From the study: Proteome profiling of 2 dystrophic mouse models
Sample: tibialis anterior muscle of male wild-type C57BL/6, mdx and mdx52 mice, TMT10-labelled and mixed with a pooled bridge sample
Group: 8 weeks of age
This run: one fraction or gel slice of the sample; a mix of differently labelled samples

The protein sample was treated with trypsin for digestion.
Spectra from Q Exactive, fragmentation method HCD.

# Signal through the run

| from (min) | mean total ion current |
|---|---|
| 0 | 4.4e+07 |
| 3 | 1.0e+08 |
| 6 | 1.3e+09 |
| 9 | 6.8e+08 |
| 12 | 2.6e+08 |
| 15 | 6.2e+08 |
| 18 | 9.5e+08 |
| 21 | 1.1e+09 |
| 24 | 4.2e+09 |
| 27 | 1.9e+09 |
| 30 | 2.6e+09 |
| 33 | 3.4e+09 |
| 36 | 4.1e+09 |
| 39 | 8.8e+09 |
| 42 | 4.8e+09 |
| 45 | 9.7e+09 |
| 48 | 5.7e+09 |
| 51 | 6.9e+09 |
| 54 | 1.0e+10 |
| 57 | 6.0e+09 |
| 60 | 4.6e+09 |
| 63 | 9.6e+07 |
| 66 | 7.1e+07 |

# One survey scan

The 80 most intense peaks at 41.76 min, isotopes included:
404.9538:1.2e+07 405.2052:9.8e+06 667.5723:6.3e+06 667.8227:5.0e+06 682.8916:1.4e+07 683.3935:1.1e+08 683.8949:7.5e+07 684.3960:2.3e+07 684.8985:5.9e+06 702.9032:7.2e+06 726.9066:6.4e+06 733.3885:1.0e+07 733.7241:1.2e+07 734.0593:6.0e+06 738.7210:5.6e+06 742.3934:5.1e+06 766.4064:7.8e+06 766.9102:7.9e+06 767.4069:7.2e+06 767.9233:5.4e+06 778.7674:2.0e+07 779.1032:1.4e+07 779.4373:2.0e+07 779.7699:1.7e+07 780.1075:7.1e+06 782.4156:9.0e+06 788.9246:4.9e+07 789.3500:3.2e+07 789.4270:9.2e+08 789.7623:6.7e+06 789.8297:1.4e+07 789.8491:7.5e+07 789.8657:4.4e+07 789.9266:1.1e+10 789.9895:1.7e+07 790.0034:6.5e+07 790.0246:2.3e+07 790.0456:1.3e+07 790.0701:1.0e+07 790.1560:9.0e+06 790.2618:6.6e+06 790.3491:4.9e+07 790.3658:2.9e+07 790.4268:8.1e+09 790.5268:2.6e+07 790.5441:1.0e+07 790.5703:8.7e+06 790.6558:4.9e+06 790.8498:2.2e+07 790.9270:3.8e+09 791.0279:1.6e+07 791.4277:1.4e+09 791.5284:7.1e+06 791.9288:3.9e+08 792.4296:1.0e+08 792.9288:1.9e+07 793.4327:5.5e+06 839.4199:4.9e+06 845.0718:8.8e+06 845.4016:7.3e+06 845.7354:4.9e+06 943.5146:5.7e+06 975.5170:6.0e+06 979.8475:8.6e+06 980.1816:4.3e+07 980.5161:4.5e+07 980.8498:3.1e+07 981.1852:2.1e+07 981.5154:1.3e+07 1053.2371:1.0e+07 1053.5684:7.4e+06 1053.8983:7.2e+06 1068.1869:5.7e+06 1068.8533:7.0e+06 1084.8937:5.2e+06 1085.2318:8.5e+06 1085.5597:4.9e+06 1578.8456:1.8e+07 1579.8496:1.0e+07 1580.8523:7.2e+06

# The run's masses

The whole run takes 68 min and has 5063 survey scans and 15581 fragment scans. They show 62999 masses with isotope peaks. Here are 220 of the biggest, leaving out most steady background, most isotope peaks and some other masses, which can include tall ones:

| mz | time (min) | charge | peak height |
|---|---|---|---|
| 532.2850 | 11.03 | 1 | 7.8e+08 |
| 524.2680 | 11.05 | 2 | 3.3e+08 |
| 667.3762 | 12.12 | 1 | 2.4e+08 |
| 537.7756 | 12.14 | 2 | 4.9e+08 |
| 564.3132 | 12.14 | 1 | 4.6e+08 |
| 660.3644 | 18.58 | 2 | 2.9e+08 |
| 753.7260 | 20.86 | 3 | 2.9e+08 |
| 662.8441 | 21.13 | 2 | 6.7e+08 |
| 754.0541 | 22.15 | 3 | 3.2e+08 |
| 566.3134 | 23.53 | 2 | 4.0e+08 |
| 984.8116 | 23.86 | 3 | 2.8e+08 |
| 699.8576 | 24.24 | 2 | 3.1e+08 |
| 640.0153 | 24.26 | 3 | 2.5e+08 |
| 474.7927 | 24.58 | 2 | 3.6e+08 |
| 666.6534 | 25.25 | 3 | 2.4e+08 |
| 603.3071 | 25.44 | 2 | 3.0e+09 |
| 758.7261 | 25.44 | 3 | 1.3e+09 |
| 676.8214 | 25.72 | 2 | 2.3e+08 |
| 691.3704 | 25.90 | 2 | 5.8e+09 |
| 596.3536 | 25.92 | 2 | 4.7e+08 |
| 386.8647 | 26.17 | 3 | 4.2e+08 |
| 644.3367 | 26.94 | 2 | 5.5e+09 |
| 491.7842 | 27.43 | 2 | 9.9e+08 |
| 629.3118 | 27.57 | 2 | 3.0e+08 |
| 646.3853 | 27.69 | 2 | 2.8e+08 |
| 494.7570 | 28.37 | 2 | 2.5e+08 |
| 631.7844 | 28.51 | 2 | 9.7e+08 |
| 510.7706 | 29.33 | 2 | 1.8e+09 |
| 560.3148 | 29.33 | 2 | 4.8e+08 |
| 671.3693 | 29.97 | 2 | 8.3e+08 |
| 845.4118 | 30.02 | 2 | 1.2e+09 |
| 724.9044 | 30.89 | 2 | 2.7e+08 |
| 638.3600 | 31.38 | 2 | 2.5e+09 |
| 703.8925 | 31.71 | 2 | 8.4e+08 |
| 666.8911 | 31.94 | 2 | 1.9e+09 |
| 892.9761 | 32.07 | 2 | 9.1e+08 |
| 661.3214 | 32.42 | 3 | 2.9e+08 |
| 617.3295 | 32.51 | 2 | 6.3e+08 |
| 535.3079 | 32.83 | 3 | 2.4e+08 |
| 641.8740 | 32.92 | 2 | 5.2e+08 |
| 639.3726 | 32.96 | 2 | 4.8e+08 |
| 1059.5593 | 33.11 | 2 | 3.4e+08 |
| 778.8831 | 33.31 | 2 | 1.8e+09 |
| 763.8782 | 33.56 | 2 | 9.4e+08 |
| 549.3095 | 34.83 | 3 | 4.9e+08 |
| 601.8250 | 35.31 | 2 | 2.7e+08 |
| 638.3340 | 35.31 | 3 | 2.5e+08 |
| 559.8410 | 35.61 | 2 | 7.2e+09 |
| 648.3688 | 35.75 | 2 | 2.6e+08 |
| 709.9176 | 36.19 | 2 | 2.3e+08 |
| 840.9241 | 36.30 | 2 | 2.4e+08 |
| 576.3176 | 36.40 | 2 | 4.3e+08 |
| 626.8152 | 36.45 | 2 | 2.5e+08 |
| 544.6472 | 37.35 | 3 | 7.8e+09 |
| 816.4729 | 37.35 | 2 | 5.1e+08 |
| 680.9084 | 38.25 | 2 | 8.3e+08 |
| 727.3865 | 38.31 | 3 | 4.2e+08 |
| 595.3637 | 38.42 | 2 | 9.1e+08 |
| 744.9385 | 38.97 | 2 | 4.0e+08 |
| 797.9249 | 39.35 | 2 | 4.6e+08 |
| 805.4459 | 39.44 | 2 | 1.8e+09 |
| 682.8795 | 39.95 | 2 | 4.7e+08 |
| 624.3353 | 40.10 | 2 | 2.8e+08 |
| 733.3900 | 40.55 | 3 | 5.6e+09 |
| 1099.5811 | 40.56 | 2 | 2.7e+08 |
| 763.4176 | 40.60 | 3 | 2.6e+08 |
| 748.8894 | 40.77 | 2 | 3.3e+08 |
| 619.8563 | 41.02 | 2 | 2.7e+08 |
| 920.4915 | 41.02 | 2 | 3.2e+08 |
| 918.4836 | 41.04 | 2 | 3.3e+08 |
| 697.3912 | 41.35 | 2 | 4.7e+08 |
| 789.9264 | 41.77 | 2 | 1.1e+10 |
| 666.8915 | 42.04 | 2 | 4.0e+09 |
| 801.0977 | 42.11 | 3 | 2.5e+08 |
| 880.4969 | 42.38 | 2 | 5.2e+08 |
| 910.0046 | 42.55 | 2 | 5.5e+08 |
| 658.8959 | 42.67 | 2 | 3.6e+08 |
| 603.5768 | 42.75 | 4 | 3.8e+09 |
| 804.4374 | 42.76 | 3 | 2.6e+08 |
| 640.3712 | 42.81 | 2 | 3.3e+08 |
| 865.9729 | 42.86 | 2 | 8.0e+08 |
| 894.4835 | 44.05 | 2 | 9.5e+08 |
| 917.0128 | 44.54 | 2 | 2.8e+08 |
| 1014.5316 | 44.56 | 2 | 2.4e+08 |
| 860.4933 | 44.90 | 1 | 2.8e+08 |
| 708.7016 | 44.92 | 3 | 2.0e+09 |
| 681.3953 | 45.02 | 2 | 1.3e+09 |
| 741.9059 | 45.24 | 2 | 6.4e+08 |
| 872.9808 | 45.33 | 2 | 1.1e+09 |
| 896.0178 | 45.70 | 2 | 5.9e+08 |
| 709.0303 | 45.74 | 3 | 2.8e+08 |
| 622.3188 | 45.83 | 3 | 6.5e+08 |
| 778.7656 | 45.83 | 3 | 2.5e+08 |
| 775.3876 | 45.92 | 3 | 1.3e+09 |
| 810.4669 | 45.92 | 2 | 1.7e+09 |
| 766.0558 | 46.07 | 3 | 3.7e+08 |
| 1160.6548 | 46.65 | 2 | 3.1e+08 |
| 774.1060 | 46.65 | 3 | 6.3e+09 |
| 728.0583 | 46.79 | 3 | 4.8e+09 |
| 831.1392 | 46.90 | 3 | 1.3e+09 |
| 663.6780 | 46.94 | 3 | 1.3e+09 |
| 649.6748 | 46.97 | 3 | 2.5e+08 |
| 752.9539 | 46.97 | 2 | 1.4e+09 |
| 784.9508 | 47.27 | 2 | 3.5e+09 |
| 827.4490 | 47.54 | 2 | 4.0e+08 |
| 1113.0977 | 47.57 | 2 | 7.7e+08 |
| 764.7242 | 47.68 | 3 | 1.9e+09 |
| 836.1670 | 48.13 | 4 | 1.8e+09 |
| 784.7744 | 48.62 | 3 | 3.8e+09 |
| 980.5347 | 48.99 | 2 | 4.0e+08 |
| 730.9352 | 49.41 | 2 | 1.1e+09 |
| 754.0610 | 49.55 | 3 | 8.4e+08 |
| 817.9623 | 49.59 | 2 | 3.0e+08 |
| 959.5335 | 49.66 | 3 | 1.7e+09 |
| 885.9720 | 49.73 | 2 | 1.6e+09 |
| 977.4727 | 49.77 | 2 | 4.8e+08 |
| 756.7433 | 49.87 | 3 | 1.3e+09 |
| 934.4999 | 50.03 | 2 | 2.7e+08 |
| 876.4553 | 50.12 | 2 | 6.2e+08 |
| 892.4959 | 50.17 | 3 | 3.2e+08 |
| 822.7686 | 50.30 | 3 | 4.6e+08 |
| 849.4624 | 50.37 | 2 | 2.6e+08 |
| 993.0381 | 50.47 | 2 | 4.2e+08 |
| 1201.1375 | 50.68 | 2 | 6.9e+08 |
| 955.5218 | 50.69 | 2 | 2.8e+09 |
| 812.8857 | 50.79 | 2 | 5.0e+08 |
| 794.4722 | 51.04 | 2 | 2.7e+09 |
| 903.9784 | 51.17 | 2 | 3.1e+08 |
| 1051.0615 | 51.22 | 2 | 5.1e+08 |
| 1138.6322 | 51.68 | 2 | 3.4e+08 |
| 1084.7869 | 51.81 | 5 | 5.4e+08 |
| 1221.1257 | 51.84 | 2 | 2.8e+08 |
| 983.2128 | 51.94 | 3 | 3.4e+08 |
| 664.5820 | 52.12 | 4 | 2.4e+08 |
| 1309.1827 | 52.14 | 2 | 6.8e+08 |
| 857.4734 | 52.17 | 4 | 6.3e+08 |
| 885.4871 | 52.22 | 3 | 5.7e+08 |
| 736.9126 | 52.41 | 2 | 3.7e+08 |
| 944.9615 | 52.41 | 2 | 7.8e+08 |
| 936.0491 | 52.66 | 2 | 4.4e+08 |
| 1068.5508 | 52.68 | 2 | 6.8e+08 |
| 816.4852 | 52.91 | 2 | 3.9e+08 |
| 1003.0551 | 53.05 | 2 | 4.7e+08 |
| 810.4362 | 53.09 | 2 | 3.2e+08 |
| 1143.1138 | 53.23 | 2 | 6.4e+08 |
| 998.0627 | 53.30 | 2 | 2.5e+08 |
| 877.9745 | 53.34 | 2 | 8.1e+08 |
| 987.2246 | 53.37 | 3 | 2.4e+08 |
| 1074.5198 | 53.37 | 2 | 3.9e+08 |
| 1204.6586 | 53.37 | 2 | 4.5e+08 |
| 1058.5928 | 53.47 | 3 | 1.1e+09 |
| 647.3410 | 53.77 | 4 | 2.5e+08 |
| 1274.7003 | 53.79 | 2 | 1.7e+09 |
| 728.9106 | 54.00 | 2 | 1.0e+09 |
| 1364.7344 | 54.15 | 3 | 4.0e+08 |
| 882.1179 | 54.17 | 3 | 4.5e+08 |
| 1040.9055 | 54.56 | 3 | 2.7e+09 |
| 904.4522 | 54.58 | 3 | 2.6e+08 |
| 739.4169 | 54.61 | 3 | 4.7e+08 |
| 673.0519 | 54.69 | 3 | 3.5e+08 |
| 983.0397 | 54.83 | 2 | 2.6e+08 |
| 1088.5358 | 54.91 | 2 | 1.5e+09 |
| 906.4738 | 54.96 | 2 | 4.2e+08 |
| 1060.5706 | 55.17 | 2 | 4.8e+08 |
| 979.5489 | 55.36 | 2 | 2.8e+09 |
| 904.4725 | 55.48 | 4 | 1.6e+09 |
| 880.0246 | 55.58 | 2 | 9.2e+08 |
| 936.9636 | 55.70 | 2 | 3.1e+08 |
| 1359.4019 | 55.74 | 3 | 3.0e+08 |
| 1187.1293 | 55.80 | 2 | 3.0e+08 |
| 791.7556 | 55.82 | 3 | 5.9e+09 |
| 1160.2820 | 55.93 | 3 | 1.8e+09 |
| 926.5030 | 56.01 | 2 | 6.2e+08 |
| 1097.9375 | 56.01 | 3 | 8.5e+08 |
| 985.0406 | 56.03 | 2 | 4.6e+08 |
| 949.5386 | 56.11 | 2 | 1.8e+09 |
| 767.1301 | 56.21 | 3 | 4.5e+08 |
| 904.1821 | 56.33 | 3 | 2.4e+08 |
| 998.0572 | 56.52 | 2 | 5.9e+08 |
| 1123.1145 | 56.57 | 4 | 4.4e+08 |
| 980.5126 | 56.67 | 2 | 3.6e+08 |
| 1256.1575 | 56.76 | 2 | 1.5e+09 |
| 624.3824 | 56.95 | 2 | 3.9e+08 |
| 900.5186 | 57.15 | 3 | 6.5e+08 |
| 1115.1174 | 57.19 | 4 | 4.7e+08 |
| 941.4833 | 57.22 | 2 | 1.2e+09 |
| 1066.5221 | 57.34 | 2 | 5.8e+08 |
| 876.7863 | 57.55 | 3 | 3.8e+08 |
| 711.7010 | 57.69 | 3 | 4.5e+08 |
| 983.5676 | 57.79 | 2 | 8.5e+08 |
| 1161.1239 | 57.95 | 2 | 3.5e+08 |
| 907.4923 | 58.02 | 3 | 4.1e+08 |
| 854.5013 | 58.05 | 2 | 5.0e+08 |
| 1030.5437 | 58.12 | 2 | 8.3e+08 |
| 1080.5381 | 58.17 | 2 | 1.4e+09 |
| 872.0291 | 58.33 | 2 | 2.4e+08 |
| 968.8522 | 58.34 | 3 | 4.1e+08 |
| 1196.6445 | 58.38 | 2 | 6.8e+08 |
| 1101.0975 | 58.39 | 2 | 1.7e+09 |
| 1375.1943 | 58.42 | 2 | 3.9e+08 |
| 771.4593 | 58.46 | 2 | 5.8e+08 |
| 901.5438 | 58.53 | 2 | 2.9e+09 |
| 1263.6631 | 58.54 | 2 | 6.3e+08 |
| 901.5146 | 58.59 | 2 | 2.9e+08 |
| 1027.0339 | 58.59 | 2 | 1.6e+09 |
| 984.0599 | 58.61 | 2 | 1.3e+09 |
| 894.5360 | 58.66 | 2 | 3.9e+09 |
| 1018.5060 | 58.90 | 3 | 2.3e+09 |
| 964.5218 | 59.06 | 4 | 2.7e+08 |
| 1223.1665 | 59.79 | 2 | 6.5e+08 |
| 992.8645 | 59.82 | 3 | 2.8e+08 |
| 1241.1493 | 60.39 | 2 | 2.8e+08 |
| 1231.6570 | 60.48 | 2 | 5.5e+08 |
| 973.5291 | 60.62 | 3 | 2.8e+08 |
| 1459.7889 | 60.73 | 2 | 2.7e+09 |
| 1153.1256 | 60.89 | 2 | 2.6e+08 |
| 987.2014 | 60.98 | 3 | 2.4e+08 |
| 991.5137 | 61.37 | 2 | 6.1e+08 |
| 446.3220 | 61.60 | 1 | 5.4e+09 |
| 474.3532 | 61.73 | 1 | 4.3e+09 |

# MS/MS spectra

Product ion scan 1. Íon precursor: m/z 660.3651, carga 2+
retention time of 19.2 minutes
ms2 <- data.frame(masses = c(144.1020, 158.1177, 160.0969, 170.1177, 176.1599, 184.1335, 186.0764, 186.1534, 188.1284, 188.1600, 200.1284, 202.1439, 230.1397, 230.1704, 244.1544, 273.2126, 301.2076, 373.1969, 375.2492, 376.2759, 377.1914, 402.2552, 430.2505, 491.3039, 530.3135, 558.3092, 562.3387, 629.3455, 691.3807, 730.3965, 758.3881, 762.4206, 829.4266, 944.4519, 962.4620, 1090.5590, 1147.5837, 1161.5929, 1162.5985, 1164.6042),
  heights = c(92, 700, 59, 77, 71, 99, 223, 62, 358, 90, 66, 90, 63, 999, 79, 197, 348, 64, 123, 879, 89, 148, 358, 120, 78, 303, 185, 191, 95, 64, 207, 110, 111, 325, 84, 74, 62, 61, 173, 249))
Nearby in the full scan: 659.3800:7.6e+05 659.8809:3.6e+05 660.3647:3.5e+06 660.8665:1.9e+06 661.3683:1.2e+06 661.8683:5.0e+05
Top hit: (tmt)-AEQAEADK(tmt)
Probability: 99%
Source protein: Tropomyosin beta chain (Tpm2, P58774) (or a close relative)
Peak assignments:
y1 376.2759
y2 491.3039
y3 562.3387
y4 691.3807
y5 762.4206
b1 301.2076
b2 430.2505
b3 558.3092
b4 629.3455
b5 758.3881
b6 829.4266
b7 944.4519
y5-NH3++ 373.1969
a1 273.2126
a2 402.2552
a3 530.3135
a5 730.3965
tag ion 230.1704

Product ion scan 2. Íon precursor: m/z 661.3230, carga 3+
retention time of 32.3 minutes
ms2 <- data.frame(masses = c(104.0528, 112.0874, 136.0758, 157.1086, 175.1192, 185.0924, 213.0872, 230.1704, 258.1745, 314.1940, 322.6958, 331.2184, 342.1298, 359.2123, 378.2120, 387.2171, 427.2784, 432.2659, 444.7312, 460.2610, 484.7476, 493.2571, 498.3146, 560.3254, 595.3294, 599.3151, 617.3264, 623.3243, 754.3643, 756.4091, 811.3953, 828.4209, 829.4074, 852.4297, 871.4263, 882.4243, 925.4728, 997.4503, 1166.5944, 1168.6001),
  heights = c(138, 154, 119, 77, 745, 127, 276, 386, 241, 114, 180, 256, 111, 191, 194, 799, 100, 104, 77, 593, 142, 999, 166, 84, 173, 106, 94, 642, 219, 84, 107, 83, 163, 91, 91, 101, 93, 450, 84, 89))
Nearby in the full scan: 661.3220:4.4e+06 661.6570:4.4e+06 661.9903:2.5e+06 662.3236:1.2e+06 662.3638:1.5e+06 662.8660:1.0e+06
Top hit: (tmt)-TEYMQDPDEEALRR
Probability: 99%
Source protein: LIM domain-binding protein 3 (Ldb3, Q9JKS4)
Peak assignments:
y1 175.1192
y4++ 258.1745
y5++ 322.6958
y6++ 387.2171
y7++ 444.7312
y8++ 493.2571
b1 331.2184
b2 460.2610
b3 623.3243
b4 754.3643
b5 882.4243
b6 997.4503
y1-H2O 157.1086
y2-NH3 314.1940
y3-NH3 427.2784
y4-NH3 498.3146
y6-H2O++ 378.2120
y7-NH3 871.4263
y8-NH3++ 484.7476
a2 432.2659
a3 595.3294
int DP-CO 185.0924
int DP 213.0872
int PDE 342.1298
imm M 104.0528
imm R-NH3 112.0874
imm Y 136.0758
tag ion 230.1704

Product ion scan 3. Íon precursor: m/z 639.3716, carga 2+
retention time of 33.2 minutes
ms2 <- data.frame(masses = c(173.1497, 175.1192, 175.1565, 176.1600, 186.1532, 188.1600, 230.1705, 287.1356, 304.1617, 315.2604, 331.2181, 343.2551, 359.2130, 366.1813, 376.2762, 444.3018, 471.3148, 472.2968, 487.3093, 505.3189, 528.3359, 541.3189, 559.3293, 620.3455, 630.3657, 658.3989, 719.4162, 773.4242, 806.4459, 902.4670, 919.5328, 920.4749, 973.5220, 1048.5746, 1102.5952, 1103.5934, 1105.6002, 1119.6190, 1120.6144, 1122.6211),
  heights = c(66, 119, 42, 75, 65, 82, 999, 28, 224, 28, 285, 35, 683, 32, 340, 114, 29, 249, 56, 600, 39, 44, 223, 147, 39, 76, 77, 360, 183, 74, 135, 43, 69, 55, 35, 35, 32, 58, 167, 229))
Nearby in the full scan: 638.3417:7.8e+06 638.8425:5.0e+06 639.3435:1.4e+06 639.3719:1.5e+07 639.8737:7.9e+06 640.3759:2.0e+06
Top hit: (tmt)-EISVDEK(tmt)
Probability: 99%
Source protein: Myomesin-1 (Myom1, Q62234)
Peak assignments:
y1 376.2762
y2 505.3189
y3 620.3455
y4 719.4162
y5 806.4459
y6 919.5328
b1 359.2130
b2 472.2968
b3 559.3293
b4 658.3989
b5 773.4242
b6 902.4670
y2-H2O 487.3093
b3-H2O 541.3189
a1 331.2181
a2 444.3018
parent-H2O++ 630.3657
tag ion 230.1705

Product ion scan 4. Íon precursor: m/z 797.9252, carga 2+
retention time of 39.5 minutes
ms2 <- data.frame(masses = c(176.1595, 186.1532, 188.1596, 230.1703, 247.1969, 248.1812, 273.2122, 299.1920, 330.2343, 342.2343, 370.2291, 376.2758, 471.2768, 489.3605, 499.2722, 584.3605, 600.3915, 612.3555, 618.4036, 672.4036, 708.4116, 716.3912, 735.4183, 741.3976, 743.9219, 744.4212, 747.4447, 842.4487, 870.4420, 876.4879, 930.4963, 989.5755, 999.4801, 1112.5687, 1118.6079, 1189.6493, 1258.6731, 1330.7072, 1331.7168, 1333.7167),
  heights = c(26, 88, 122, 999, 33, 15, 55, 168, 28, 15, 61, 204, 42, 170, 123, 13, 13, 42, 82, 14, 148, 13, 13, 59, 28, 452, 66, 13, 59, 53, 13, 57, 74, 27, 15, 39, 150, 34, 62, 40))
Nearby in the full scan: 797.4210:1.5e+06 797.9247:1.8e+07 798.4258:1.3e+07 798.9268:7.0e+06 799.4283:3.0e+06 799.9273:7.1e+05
Top hit: (tmt)-C(cam)SELEEELK(tmt)
Probability: 99%
Source protein: Tropomyosin alpha-3 chain (Tpm3, P21107)
Peak assignments:
y1 376.2758
y2 489.3605
y3 618.4036
y4 747.4447
y5 876.4879
y6 989.5755
y7 1118.6079
y3-H2O 600.3915
tag ion 230.1703

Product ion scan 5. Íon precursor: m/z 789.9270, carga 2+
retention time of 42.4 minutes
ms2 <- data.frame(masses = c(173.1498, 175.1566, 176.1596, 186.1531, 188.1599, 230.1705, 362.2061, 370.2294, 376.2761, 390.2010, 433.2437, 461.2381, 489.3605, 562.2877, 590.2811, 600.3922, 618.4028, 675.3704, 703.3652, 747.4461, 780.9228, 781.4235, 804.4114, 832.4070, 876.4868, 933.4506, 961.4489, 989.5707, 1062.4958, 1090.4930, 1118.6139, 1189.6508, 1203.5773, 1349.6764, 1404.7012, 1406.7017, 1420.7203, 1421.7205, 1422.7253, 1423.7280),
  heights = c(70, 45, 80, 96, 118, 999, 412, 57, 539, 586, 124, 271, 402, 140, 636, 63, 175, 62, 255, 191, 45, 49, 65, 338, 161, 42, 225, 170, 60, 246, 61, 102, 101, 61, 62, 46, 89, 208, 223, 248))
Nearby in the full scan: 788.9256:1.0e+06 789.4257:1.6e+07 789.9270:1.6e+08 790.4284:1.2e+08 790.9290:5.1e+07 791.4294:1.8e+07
Top hit: (tmt)-C(cam)AELEEELK(tmt)
Probability: 99%
Source protein: Tropomyosin alpha-1 chain (Tpm1, P58771)
Peak assignments:
y1 376.2761
y2 489.3605
y3 618.4028
y4 747.4461
y5 876.4868
y6 989.5707
y7 1118.6139
y8 1189.6508
b1 390.2010
b2 461.2381
b3 590.2811
b4 703.3652
b5 832.4070
b6 961.4489
b7 1090.4930
b8 1203.5773
y3-H2O 600.3922
a1 362.2061
a2 433.2437
a3 562.2877
a4 675.3704
a5 804.4114
a6 933.4506
a7 1062.4958
parent-H2O++ 780.9228
tag ion 230.1705
parent-H2O++ M+1 781.4235

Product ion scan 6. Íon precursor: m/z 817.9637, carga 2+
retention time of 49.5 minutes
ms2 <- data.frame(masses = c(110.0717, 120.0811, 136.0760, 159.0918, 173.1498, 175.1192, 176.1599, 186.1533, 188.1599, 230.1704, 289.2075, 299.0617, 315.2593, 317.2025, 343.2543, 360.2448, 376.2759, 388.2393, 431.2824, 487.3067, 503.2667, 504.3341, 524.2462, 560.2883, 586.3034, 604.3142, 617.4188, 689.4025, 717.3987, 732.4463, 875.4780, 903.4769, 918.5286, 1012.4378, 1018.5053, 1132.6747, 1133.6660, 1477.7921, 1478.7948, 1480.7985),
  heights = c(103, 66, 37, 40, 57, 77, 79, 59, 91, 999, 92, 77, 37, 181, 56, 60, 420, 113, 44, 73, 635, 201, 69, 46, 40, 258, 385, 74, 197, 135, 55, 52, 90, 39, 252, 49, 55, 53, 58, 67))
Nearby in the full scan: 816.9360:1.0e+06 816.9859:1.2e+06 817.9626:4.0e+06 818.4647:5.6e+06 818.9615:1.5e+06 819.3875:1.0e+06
Top hit: (tmt)-SADTLWDIQK(tmt)
Probability: 99%
Source protein: L-lactate dehydrogenase B chain (Ldhb, P16125)
Peak assignments:
y1 376.2759
y2 504.3341
y3 617.4188
y4 732.4463
y5 918.5286
b1 317.2025
b2 388.2393
b3 503.2667
b4 604.3142
b5 717.3987
b6 903.4769
b7 1018.5053
y2-NH3 487.3067
b4-H2O 586.3034
a1 289.2075
a2 360.2448
a5 689.4025
a6 875.4780
imm W 159.0918
tag ion 230.1704

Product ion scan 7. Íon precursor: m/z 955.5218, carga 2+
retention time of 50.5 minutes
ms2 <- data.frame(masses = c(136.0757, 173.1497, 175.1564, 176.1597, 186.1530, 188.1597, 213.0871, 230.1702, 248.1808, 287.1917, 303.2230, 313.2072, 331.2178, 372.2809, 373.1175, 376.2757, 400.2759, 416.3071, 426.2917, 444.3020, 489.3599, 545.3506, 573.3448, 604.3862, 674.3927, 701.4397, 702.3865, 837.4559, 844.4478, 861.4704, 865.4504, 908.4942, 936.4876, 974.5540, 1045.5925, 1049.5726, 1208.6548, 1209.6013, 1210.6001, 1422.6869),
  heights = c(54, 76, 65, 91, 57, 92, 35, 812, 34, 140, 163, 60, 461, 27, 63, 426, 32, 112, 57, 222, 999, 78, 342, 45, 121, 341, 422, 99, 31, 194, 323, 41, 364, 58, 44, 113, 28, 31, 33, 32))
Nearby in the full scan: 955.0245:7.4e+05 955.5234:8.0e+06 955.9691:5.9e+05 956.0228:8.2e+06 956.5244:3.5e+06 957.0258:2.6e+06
Top hit: (tmt)-TIEEYAIC(cam)PDLK(tmt)
Probability: 99%
Source protein: Phosphoglucomutase-1 (Pgm1, Q9D0F9)
Peak assignments:
y1 376.2757
y2 489.3599
y3 604.3862
y4 701.4397
y5 861.4704
y6 974.5540
y7 1045.5925
y8 1208.6548
b1 331.2178
b2 444.3020
b3 573.3448
b4 702.3865
b5 865.4504
b6 936.4876
b7 1049.5726
b8 1209.6013
y5-NH3 844.4478
b2-H2O 426.2917
a1 303.2230
a2 416.3071
a3 545.3506
a4 674.3927
a5 837.4559
a6 908.4942
int PD 213.0871
int C(cam)PD 373.1175
imm Y 136.0757
tag ion 230.1702
b8 M+1 1210.6001

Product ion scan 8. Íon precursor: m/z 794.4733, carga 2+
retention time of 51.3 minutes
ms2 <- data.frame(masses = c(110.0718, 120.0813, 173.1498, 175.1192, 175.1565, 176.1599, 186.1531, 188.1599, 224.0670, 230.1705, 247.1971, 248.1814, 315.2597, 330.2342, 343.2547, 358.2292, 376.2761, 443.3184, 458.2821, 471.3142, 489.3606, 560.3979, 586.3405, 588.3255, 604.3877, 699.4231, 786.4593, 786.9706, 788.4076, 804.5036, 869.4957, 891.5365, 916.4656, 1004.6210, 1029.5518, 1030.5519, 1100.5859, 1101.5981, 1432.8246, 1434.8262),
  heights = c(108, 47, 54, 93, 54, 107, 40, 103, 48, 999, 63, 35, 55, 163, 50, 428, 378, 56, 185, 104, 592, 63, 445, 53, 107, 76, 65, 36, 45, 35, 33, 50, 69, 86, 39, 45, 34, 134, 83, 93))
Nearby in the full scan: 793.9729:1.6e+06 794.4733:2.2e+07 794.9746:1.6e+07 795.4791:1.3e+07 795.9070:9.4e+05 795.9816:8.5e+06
Top hit: (tmt)-LDEAEQLALK(tmt)
Probability: 50%
Competing matches: (tmt)-LDEAEQIALK(tmt) (confidence 50%)
Source protein: Myosin-4 (Myh4, Q5SX39) (or a close relative)
Peak assignments under the best match:
y1 376.2761
y2 489.3606
y3 560.3979
b1 343.2547
b2 458.2821
a1 315.2597
tag ion 230.1705

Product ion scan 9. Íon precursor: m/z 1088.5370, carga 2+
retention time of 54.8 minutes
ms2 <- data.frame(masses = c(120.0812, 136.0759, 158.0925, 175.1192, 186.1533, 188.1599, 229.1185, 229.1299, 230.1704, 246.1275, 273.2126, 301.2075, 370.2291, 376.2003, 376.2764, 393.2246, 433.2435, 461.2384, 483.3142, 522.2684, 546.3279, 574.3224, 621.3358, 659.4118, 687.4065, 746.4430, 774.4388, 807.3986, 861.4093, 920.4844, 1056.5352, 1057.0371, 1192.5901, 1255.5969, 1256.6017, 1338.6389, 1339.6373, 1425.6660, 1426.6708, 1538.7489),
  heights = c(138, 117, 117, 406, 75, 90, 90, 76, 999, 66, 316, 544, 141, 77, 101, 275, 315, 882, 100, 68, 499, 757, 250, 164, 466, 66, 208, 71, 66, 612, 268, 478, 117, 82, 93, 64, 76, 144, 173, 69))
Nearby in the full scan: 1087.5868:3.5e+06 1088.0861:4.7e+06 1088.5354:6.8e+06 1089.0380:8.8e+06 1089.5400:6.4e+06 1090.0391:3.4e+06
Top hit: (tmt)-AC(cam)LISM(ox)GYDLGEVEFAR
Probability: 99%
Source protein: Alpha-actinin-3 (Actn3, O88990)
Peak assignments:
y1 175.1192
y3 393.2246
y4 522.2684
y5 621.3358
y7 807.3986
y8 920.4844
y11 1255.5969
b1 301.2075
b2 461.2384
b3 574.3224
b4 687.4065
b5 774.4388
y1-NH3 158.0925
y2-NH3 229.1299
y3-NH3 376.2003
y12-CH4SO 1338.6389
y13-CH4SO 1425.6660
y14-CH4SO 1538.7489
b9-CH4SO 1192.5901
a1 273.2126
a2 433.2435
a3 546.3279
a4 659.4118
a5 746.4430
parent-CH4SO++ 1056.5352
int DL 229.1185
imm F 120.0812
imm Y 136.0759
tag ion 230.1704
parent-CH4SO++ M+1 1057.0371
y11 M+1 1256.6017
y12-CH4SO M+1 1339.6373
y13-CH4SO M+1 1426.6708

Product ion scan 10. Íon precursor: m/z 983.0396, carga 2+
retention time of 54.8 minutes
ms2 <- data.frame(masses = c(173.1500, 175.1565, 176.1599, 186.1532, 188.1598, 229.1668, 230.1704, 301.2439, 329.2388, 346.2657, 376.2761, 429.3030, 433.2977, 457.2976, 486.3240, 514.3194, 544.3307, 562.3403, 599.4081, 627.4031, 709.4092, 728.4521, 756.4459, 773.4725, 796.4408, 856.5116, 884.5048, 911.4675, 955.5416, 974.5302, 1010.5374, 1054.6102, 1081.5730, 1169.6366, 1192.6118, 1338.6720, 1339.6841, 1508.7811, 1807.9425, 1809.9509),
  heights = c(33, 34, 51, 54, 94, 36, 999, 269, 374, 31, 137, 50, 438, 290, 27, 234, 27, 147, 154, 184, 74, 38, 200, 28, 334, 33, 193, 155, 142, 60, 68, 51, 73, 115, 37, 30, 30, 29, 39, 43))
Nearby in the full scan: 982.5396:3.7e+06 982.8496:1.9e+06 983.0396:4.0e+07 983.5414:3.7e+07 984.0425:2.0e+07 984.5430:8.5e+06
Top hit: (tmt)-VQGLEQAVDSFEGK(tmt)
Probability: 99%
Source protein: BAG family molecular chaperone regulator 3 (Bag3, Q9JLV1)
Peak assignments:
y1 376.2761
y2 433.2977
y3 562.3403
y4 709.4092
y5 796.4408
y6 911.4675
y7 1010.5374
y8 1081.5730
y10 1338.6720
y12 1508.7811
b1 329.2388
b2 457.2976
b3 514.3194
b4 627.4031
b5 756.4459
b6 884.5048
b7 955.5416
b8 1054.6102
b9 1169.6366
y3-H2O 544.3307
y9-NH3 1192.6118
a1 301.2439
a2 429.3030
a3 486.3240
a4 599.4081
a5 728.4521
a6 856.5116
parent-NH3++ 974.5302
tag ion 230.1704
y10 M+1 1339.6841

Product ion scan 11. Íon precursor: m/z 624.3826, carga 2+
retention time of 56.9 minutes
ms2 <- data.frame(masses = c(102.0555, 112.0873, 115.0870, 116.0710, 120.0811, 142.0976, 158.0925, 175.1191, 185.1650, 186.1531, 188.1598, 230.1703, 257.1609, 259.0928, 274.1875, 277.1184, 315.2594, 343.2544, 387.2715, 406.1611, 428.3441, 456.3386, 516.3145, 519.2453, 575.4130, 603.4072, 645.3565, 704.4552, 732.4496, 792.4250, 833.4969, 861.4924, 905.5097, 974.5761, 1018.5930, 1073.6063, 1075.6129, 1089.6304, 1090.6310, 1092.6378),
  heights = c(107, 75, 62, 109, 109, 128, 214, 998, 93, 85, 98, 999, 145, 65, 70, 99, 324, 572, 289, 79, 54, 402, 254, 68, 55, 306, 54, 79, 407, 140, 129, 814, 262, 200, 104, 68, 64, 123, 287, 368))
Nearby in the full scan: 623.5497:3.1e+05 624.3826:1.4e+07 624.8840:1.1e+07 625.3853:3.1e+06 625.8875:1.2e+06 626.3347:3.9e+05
Top hit: (tmt)-LLFEELVR
Probability: 99%
Source protein: a variant or close relative of Pyruvate kinase PKM (Pkm, P52480)
Peak assignments:
y1 175.1191
y2 274.1875
y3 387.2715
y4 516.3145
y5 645.3565
y6 792.4250
y7 905.5097
b1 343.2544
b2 456.3386
b3 603.4072
b4 732.4496
b5 861.4924
b6 974.5761
y1-NH3 158.0925
y2-NH3 257.1609
a1 315.2594
a2 428.3441
a3 575.4130
a4 704.4552
a5 833.4969
int EE 259.0928
int FE 277.1184
int FEE 406.1611
int LFEE 519.2453
imm E 102.0555
imm R-NH3 112.0873
imm F 120.0811
tag ion 230.1703

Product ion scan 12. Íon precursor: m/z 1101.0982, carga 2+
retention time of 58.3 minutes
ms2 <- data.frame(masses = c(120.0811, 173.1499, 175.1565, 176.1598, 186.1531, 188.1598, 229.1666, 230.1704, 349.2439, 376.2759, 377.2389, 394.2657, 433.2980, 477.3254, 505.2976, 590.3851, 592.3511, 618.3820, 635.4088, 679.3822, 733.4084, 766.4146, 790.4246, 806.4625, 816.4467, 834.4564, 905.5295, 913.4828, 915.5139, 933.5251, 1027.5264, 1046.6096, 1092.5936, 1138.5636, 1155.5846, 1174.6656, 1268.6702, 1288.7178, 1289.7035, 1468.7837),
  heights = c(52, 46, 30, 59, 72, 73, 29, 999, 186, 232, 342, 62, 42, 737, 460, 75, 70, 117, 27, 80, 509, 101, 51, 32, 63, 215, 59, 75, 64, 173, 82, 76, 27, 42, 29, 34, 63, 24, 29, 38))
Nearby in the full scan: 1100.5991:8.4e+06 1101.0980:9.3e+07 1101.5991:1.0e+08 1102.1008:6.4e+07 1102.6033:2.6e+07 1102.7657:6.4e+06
Top hit: (tmt)-FQLDTVLQNFSSDTK(tmt)
Probability: 99%
Source protein: Nebulin (Neb, A0A571BF58)
Peak assignments:
y1 376.2759
y2 477.3254
y3 592.3511
y4 679.3822
y5 766.4146
y6 913.4828
y7 1027.5264
y8 1155.5846
y9 1268.6702
y11 1468.7837
b1 377.2389
b2 505.2976
b3 618.3820
b4 733.4084
b5 834.4564
b6 933.5251
b7 1046.6096
b8 1174.6656
b9 1288.7178
y8-NH3 1138.5636
b5-H2O 816.4467
b6-H2O 915.5139
a1 349.2439
a3 590.3851
a5 806.4625
a6 905.5295
parent-NH3++ 1092.5936
imm F 120.0811
tag ion 230.1704

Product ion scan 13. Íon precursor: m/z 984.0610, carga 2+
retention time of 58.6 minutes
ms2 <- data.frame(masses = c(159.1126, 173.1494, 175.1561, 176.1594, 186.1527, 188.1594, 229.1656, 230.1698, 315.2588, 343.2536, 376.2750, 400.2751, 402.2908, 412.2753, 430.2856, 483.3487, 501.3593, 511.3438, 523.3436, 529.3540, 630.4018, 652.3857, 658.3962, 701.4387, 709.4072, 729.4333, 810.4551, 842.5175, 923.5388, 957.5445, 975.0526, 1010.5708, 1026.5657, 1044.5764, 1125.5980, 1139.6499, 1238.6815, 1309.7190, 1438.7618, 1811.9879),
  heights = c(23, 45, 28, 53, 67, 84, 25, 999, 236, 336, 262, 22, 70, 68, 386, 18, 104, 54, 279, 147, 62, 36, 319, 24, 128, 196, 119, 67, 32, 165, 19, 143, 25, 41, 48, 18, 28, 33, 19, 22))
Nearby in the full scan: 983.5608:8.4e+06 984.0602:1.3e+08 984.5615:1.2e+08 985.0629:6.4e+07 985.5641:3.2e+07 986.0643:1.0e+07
Top hit: (tmt)-LSVEALN(deam)SLTGEFK(tmt)
Probability: 99%
Source protein: Creatine kinase M-type (Ckm, P07310)
Peak assignments:
y1 376.2750
y2 523.3436
y3 652.3857
y4 709.4072
y5 810.4551
y6 923.5388
y7 1010.5708
y8 1125.5980
y9 1238.6815
y10 1309.7190
y11 1438.7618
b1 343.2536
b2 430.2856
b3 529.3540
b4 658.3962
b5 729.4333
b6 842.5175
b7 957.5445
b8 1044.5764
b2-H2O 412.2753
b3-H2O 511.3438
b8-H2O 1026.5657
b9-H2O 1139.6499
a1 315.2588
a2 402.2908
a3 501.3593
a4 630.4018
a5 701.4387
parent-H2O++ 975.0526
tag ion 230.1698

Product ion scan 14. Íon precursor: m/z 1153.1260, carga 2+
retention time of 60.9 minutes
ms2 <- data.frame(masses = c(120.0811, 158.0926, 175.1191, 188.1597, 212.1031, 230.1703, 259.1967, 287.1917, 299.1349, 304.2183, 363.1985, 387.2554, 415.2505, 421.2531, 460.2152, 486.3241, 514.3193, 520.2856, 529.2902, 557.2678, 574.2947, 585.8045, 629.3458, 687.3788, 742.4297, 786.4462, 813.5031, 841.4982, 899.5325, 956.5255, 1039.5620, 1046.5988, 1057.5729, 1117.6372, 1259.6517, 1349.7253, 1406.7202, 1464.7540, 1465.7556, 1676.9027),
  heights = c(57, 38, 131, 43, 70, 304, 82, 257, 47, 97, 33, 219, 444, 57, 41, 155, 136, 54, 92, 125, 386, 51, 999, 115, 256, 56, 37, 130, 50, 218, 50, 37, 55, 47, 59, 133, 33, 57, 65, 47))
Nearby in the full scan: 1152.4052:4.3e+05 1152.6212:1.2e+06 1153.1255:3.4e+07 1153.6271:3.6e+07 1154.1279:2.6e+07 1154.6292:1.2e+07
Top hit: (tmt)-GQVDLVDTMAFLVIPNSTR
Probability: 99%
Source protein: Titin (Ttn, A2ASS6)
Peak assignments:
y1 175.1191
y3 363.1985
y5 574.2947
y6 687.3788
y7 786.4462
y8 899.5325
y9 1046.5988
y10 1117.6372
y12 1349.7253
y13 1464.7540
y15 1676.9027
b1 287.1917
b2 415.2505
b3 514.3193
b4 629.3458
b5 742.4297
b6 841.4982
b7 956.5255
b8 1057.5729
b10 1259.6517
b11 1406.7202
y1-NH3 158.0926
y4-NH3 460.2152
y5-NH3 557.2678
b8-H2O 1039.5620
a1 259.1967
a2 387.2554
a3 486.3241
a6 813.5031
int PN 212.1031
int PNS 299.1349
imm F 120.0811
tag ion 230.1703
y13 M+1 1465.7556

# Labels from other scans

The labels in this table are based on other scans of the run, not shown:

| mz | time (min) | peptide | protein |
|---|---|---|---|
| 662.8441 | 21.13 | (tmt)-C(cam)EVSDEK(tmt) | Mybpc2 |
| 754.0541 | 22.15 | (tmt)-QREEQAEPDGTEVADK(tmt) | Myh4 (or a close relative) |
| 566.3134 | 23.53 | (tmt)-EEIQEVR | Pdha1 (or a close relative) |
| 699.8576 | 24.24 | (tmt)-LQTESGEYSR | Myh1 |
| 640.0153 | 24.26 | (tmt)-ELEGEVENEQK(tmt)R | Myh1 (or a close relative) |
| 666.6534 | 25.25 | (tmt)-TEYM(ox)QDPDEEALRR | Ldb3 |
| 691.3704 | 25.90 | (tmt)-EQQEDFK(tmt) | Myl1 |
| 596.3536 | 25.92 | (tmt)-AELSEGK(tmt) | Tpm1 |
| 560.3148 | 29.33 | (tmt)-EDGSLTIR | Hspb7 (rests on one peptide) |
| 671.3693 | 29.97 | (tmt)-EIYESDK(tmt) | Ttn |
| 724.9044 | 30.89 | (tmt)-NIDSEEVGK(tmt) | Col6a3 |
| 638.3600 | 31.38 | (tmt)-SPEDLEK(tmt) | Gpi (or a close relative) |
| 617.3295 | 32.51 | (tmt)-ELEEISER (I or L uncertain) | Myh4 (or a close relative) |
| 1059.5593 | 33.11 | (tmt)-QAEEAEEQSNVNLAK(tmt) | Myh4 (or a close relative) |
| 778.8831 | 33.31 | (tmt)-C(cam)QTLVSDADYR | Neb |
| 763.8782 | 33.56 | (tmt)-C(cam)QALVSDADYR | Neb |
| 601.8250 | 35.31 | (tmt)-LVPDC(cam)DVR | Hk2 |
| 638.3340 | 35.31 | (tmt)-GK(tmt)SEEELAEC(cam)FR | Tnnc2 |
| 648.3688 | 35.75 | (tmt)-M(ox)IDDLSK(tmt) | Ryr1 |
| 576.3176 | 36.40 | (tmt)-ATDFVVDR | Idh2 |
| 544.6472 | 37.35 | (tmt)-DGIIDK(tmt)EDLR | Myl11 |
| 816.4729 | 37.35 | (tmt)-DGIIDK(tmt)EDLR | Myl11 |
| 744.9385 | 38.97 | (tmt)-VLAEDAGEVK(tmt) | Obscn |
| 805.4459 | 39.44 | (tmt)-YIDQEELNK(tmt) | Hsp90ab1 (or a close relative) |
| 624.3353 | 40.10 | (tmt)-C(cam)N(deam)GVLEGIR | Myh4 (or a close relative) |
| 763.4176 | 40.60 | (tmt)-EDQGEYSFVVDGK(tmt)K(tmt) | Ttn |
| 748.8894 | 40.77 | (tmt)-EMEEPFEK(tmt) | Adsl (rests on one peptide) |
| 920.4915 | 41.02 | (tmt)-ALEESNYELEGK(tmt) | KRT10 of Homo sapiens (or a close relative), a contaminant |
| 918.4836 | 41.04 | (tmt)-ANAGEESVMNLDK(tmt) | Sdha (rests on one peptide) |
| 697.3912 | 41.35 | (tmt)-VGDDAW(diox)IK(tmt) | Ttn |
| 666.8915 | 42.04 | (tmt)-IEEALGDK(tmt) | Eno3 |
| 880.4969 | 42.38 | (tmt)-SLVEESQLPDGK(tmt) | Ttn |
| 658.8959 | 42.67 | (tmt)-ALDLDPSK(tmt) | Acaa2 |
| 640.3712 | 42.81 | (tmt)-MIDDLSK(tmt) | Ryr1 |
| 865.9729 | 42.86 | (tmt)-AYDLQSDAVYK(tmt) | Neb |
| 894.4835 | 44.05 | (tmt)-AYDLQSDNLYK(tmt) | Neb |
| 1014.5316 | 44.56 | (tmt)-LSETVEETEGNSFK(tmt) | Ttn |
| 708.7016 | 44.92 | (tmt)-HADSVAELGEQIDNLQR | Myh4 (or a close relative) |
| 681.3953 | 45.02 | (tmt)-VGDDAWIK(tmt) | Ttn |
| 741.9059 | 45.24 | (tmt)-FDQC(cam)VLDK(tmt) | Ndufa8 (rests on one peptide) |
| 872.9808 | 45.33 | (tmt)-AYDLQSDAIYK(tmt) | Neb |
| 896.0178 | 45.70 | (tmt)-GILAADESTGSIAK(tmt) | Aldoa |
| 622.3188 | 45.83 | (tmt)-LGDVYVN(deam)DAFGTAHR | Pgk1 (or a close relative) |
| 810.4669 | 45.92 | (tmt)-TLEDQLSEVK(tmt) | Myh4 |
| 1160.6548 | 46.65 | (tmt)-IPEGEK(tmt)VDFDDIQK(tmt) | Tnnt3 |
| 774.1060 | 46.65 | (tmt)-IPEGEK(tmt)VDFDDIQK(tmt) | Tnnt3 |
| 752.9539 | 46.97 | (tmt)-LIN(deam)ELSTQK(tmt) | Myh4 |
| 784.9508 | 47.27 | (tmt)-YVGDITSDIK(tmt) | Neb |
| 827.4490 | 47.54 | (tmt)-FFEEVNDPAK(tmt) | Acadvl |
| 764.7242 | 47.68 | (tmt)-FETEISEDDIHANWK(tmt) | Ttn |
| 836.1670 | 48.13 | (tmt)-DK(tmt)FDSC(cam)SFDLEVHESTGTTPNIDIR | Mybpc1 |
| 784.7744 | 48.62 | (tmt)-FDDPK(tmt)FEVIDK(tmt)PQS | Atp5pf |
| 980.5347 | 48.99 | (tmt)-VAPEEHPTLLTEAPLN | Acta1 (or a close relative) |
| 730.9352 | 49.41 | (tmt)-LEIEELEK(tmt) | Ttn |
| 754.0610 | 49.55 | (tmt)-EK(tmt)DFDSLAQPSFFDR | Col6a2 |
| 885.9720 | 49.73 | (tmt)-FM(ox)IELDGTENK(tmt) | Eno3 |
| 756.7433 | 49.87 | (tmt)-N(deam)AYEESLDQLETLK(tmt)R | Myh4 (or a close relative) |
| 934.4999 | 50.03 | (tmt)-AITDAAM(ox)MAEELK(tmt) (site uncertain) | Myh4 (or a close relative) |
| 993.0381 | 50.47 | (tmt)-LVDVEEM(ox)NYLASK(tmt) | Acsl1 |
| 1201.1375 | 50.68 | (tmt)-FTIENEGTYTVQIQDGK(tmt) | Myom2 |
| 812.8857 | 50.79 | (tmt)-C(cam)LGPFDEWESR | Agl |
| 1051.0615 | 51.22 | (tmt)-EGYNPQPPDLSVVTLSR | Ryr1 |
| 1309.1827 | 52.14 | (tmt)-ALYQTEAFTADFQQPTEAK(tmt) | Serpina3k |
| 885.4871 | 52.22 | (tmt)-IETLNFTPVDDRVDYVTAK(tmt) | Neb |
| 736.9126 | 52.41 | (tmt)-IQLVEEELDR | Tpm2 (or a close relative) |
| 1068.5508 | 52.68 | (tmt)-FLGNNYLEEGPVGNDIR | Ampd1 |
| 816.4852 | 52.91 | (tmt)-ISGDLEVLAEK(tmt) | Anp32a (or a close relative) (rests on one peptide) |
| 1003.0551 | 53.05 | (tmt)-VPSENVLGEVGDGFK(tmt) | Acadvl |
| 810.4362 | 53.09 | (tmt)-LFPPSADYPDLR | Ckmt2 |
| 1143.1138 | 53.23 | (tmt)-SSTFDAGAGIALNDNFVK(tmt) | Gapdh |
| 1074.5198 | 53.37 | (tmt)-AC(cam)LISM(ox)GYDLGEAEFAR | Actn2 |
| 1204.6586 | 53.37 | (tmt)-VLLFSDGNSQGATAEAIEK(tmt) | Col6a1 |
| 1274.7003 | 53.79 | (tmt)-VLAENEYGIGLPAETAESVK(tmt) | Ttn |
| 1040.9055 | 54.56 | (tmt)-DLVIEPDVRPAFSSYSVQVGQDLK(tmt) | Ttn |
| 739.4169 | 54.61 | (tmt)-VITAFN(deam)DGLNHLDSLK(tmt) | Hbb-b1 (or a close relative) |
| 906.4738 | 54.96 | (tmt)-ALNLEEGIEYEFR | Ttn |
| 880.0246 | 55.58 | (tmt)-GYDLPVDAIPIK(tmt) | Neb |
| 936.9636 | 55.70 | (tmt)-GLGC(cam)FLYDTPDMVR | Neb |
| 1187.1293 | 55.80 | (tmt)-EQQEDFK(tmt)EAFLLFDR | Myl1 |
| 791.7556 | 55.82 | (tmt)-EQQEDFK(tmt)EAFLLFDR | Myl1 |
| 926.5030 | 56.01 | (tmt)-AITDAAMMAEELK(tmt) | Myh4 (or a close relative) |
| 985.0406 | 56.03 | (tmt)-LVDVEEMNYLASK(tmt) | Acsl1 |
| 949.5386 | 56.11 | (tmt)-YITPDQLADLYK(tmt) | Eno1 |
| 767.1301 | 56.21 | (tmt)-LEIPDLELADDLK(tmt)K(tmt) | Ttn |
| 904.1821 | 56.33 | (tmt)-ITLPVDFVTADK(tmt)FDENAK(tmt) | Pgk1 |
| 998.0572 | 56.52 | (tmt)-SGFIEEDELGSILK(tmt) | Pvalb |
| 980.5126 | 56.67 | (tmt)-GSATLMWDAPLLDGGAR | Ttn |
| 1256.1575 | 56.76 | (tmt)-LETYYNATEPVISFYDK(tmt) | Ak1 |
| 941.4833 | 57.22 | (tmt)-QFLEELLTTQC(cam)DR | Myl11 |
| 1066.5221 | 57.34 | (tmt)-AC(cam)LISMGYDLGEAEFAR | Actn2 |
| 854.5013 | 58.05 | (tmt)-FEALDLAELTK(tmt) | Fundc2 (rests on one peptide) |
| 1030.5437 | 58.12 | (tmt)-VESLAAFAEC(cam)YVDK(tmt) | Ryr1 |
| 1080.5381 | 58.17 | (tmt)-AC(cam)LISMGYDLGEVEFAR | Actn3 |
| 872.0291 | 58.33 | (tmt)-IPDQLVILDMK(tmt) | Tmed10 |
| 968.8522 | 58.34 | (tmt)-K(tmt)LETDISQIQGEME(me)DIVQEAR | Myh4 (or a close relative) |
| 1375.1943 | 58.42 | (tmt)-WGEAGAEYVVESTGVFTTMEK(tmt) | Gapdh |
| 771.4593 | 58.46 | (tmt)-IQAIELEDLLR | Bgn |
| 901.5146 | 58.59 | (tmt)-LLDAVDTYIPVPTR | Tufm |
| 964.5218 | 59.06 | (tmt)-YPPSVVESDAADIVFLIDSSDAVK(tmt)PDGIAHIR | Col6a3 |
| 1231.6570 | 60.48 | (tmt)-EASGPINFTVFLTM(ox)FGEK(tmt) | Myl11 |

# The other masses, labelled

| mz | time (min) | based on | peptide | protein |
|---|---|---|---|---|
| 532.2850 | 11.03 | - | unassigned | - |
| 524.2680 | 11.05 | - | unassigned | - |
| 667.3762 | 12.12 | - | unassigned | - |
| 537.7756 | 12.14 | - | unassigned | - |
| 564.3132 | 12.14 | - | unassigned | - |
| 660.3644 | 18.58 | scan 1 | (tmt)-AEQAEADK(tmt) | Tpm2 (or a close relative) |
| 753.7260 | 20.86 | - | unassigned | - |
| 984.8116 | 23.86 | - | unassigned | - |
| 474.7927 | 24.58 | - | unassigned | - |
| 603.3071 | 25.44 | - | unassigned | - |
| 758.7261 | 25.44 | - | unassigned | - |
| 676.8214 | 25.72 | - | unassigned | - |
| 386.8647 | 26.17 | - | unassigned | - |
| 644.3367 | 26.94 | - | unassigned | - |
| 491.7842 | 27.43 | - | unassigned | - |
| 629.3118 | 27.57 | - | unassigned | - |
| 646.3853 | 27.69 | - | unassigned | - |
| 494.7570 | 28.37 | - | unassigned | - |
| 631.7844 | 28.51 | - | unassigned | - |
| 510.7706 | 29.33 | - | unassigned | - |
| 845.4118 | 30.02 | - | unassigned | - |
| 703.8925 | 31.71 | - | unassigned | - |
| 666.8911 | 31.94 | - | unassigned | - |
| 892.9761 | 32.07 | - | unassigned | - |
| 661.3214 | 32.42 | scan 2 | (tmt)-TEYMQDPDEEALRR | Ldb3 |
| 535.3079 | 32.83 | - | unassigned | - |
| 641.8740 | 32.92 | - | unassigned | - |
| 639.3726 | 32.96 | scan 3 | (tmt)-EISVDEK(tmt) | Myom1 |
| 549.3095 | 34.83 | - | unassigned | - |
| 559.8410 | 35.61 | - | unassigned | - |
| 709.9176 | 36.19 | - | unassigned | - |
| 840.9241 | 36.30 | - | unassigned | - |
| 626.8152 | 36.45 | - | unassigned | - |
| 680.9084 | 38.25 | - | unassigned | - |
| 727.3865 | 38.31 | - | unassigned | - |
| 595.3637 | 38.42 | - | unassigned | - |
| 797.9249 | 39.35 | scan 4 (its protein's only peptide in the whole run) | (tmt)-C(cam)SELEEELK(tmt) | Tpm3 (rests on one peptide) |
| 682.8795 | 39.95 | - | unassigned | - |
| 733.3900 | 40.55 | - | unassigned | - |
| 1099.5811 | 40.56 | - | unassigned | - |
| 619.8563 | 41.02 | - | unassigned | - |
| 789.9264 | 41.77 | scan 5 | (tmt)-C(cam)AELEEELK(tmt) | Tpm1 |
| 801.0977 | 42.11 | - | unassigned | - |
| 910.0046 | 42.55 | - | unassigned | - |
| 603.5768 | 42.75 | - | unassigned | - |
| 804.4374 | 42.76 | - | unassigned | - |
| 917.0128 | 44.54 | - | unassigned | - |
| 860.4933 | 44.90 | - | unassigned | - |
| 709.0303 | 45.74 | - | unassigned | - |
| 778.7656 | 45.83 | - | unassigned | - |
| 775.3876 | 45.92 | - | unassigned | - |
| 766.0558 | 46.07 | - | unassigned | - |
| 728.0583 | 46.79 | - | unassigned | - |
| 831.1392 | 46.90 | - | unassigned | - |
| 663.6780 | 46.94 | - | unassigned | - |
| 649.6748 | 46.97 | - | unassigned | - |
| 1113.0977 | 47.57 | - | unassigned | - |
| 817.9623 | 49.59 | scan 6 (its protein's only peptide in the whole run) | (tmt)-SADTLWDIQK(tmt) | Ldhb (rests on one peptide) |
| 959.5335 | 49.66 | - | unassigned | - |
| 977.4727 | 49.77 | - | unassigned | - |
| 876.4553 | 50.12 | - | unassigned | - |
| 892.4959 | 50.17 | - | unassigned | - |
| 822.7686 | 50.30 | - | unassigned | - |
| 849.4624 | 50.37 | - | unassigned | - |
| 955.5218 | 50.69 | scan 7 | (tmt)-TIEEYAIC(cam)PDLK(tmt) | Pgm1 |
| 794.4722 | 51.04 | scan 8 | (tmt)-LDEAEQLALK(tmt) (I or L uncertain) | Myh4 (or a close relative) |
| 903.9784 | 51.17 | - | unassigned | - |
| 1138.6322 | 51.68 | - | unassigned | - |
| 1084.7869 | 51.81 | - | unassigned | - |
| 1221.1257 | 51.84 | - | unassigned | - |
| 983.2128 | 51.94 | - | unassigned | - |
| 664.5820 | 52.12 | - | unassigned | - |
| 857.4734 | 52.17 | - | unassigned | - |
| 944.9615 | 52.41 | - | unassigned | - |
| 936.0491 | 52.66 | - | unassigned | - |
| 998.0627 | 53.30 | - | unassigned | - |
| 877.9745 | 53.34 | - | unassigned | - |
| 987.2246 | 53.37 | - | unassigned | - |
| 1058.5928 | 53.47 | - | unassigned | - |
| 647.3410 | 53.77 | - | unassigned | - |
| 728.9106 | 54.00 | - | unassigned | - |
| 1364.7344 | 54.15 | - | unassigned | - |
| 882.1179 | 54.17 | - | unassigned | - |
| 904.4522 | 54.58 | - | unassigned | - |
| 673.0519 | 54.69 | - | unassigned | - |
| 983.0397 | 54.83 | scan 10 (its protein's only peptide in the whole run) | (tmt)-VQGLEQAVDSFEGK(tmt) | Bag3 (rests on one peptide) |
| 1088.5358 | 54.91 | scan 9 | (tmt)-AC(cam)LISM(ox)GYDLGEVEFAR | Actn3 |
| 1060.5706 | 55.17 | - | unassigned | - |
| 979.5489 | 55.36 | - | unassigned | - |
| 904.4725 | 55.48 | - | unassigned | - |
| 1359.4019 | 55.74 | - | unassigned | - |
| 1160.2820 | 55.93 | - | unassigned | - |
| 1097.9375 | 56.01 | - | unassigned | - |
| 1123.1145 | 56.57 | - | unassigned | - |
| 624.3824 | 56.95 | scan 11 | (tmt)-LLFEELVR | a variant or close relative of Pkm |
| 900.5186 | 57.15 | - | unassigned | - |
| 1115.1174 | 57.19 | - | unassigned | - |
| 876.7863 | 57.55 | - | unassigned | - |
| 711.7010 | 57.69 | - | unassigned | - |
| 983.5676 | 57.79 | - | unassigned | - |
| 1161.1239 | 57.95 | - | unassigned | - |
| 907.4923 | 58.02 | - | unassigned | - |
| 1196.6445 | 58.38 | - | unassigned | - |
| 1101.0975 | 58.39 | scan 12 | (tmt)-FQLDTVLQNFSSDTK(tmt) | Neb |
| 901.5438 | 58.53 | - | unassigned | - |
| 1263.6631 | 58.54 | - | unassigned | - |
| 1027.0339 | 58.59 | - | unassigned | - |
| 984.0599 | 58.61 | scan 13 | (tmt)-LSVEALN(deam)SLTGEFK(tmt) | Ckm |
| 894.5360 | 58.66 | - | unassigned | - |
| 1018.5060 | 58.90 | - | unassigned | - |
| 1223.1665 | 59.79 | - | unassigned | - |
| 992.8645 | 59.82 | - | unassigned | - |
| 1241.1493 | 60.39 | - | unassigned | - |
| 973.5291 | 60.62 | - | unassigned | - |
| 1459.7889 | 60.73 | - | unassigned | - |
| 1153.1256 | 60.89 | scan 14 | (tmt)-GQVDLVDTMAFLVIPNSTR | Ttn |
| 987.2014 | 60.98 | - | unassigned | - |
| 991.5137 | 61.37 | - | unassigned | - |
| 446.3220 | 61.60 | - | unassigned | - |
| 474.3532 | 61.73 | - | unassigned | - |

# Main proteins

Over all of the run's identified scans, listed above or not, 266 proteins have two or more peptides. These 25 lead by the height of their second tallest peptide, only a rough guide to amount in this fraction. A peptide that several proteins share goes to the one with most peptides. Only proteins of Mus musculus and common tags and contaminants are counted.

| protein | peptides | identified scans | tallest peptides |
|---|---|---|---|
| Myosin light chain 1/3, skeletal muscle isoform (Myl1, P05977) | 6 | 21 | 5.9e+09 5.8e+09 1.1e+07 |
| Myosin-4 (Myh4, Q5SX39) | 88 | 181 | 3.0e+09 2.7e+09 2.0e+09 |
| Tropomyosin alpha-1 chain (Tpm1, P58771) | 9 | 22 | 1.1e+10 2.7e+09 4.7e+08 |
| Titin (Ttn, A2ASS6) | 196 | 264 | 2.7e+09 1.9e+09 1.7e+09 |
| Nebulin (Neb, A0A571BF58) | 61 | 80 | 3.5e+09 1.8e+09 1.7e+09 |
| Beta-enolase (Eno3, P21550) | 10 | 16 | 4.0e+09 1.6e+09 3.3e+07 |
| Alpha-actinin-3 (Actn3, O88990) | 18 | 41 | 3.1e+09 1.5e+09 1.7e+08 |
| Creatine kinase M-type (Ckm, P07310) | 15 | 23 | 3.7e+09 1.3e+09 1.8e+08 |
| Myosin regulatory light chain 11 (Myl11, P97457) | 13 | 33 | 7.8e+09 1.2e+09 5.5e+08 |
| Actin, alpha skeletal muscle (Acta1, P68134) | 14 | 39 | 2.8e+09 9.6e+08 4.0e+08 |
| Ryanodine receptor 1 (Ryr1, E9PZQ0) | 15 | 29 | 8.3e+08 5.1e+08 3.3e+08 |
| Very long-chain specific acyl-CoA dehydrogenase, mitochondrial (Acadvl, P50544) | 3 | 5 | 4.7e+08 4.0e+08 9.1e+06 |
| Glyceraldehyde-3-phosphate dehydrogenase (Gapdh, P16858) | 5 | 18 | 6.4e+08 3.9e+08 1.8e+07 |
| Pyruvate kinase PKM (Pkm, P52480) | 9 | 16 | 4.5e+09 3.9e+08 1.6e+08 |
| Tropomyosin beta chain (Tpm2, P58774) | 22 | 39 | 3.7e+08 2.9e+08 1.6e+08 |
| Collagen alpha-3(VI) chain (Col6a3, E9PWQ3) | 4 | 4 | 2.7e+08 2.7e+08 8.3e+06 |
| Myosin-1 (Myh1, Q5SX40) | 24 | 38 | 3.1e+08 2.5e+08 8.5e+07 |
| Phosphoglycerate kinase 1 (Pgk1, P09411) | 4 | 6 | 6.5e+08 2.4e+08 1.6e+07 |
| Myosin-binding protein C, fast-type (Mybpc2, Q5XKE0) | 13 | 17 | 6.7e+08 2.3e+08 3.6e+07 |
| Myosin-binding protein C, slow-type (Mybpc1, Q6P6L5) | 15 | 19 | 1.8e+09 2.0e+08 4.6e+07 |
| Fructose-bisphosphate aldolase A (Aldoa, P05064) | 8 | 13 | 5.9e+08 2.0e+08 5.1e+07 |
| Adenylate kinase isoenzyme 1 (Ak1, Q9R0Y5) | 6 | 9 | 1.5e+09 1.2e+08 2.7e+07 |
| Sarcoplasmic/endoplasmic reticulum calcium ATPase 1 (Atp2a1, Q8R429) | 17 | 20 | 1.3e+08 1.1e+08 6.5e+07 |
| Troponin T, fast skeletal muscle (Tnnt3, Q9QZ47) | 8 | 19 | 3.1e+08 1.1e+08 5.2e+07 |
| Parvalbumin alpha (Pvalb, P32848) | 5 | 10 | 5.9e+08 1.1e+08 9.9e+07 |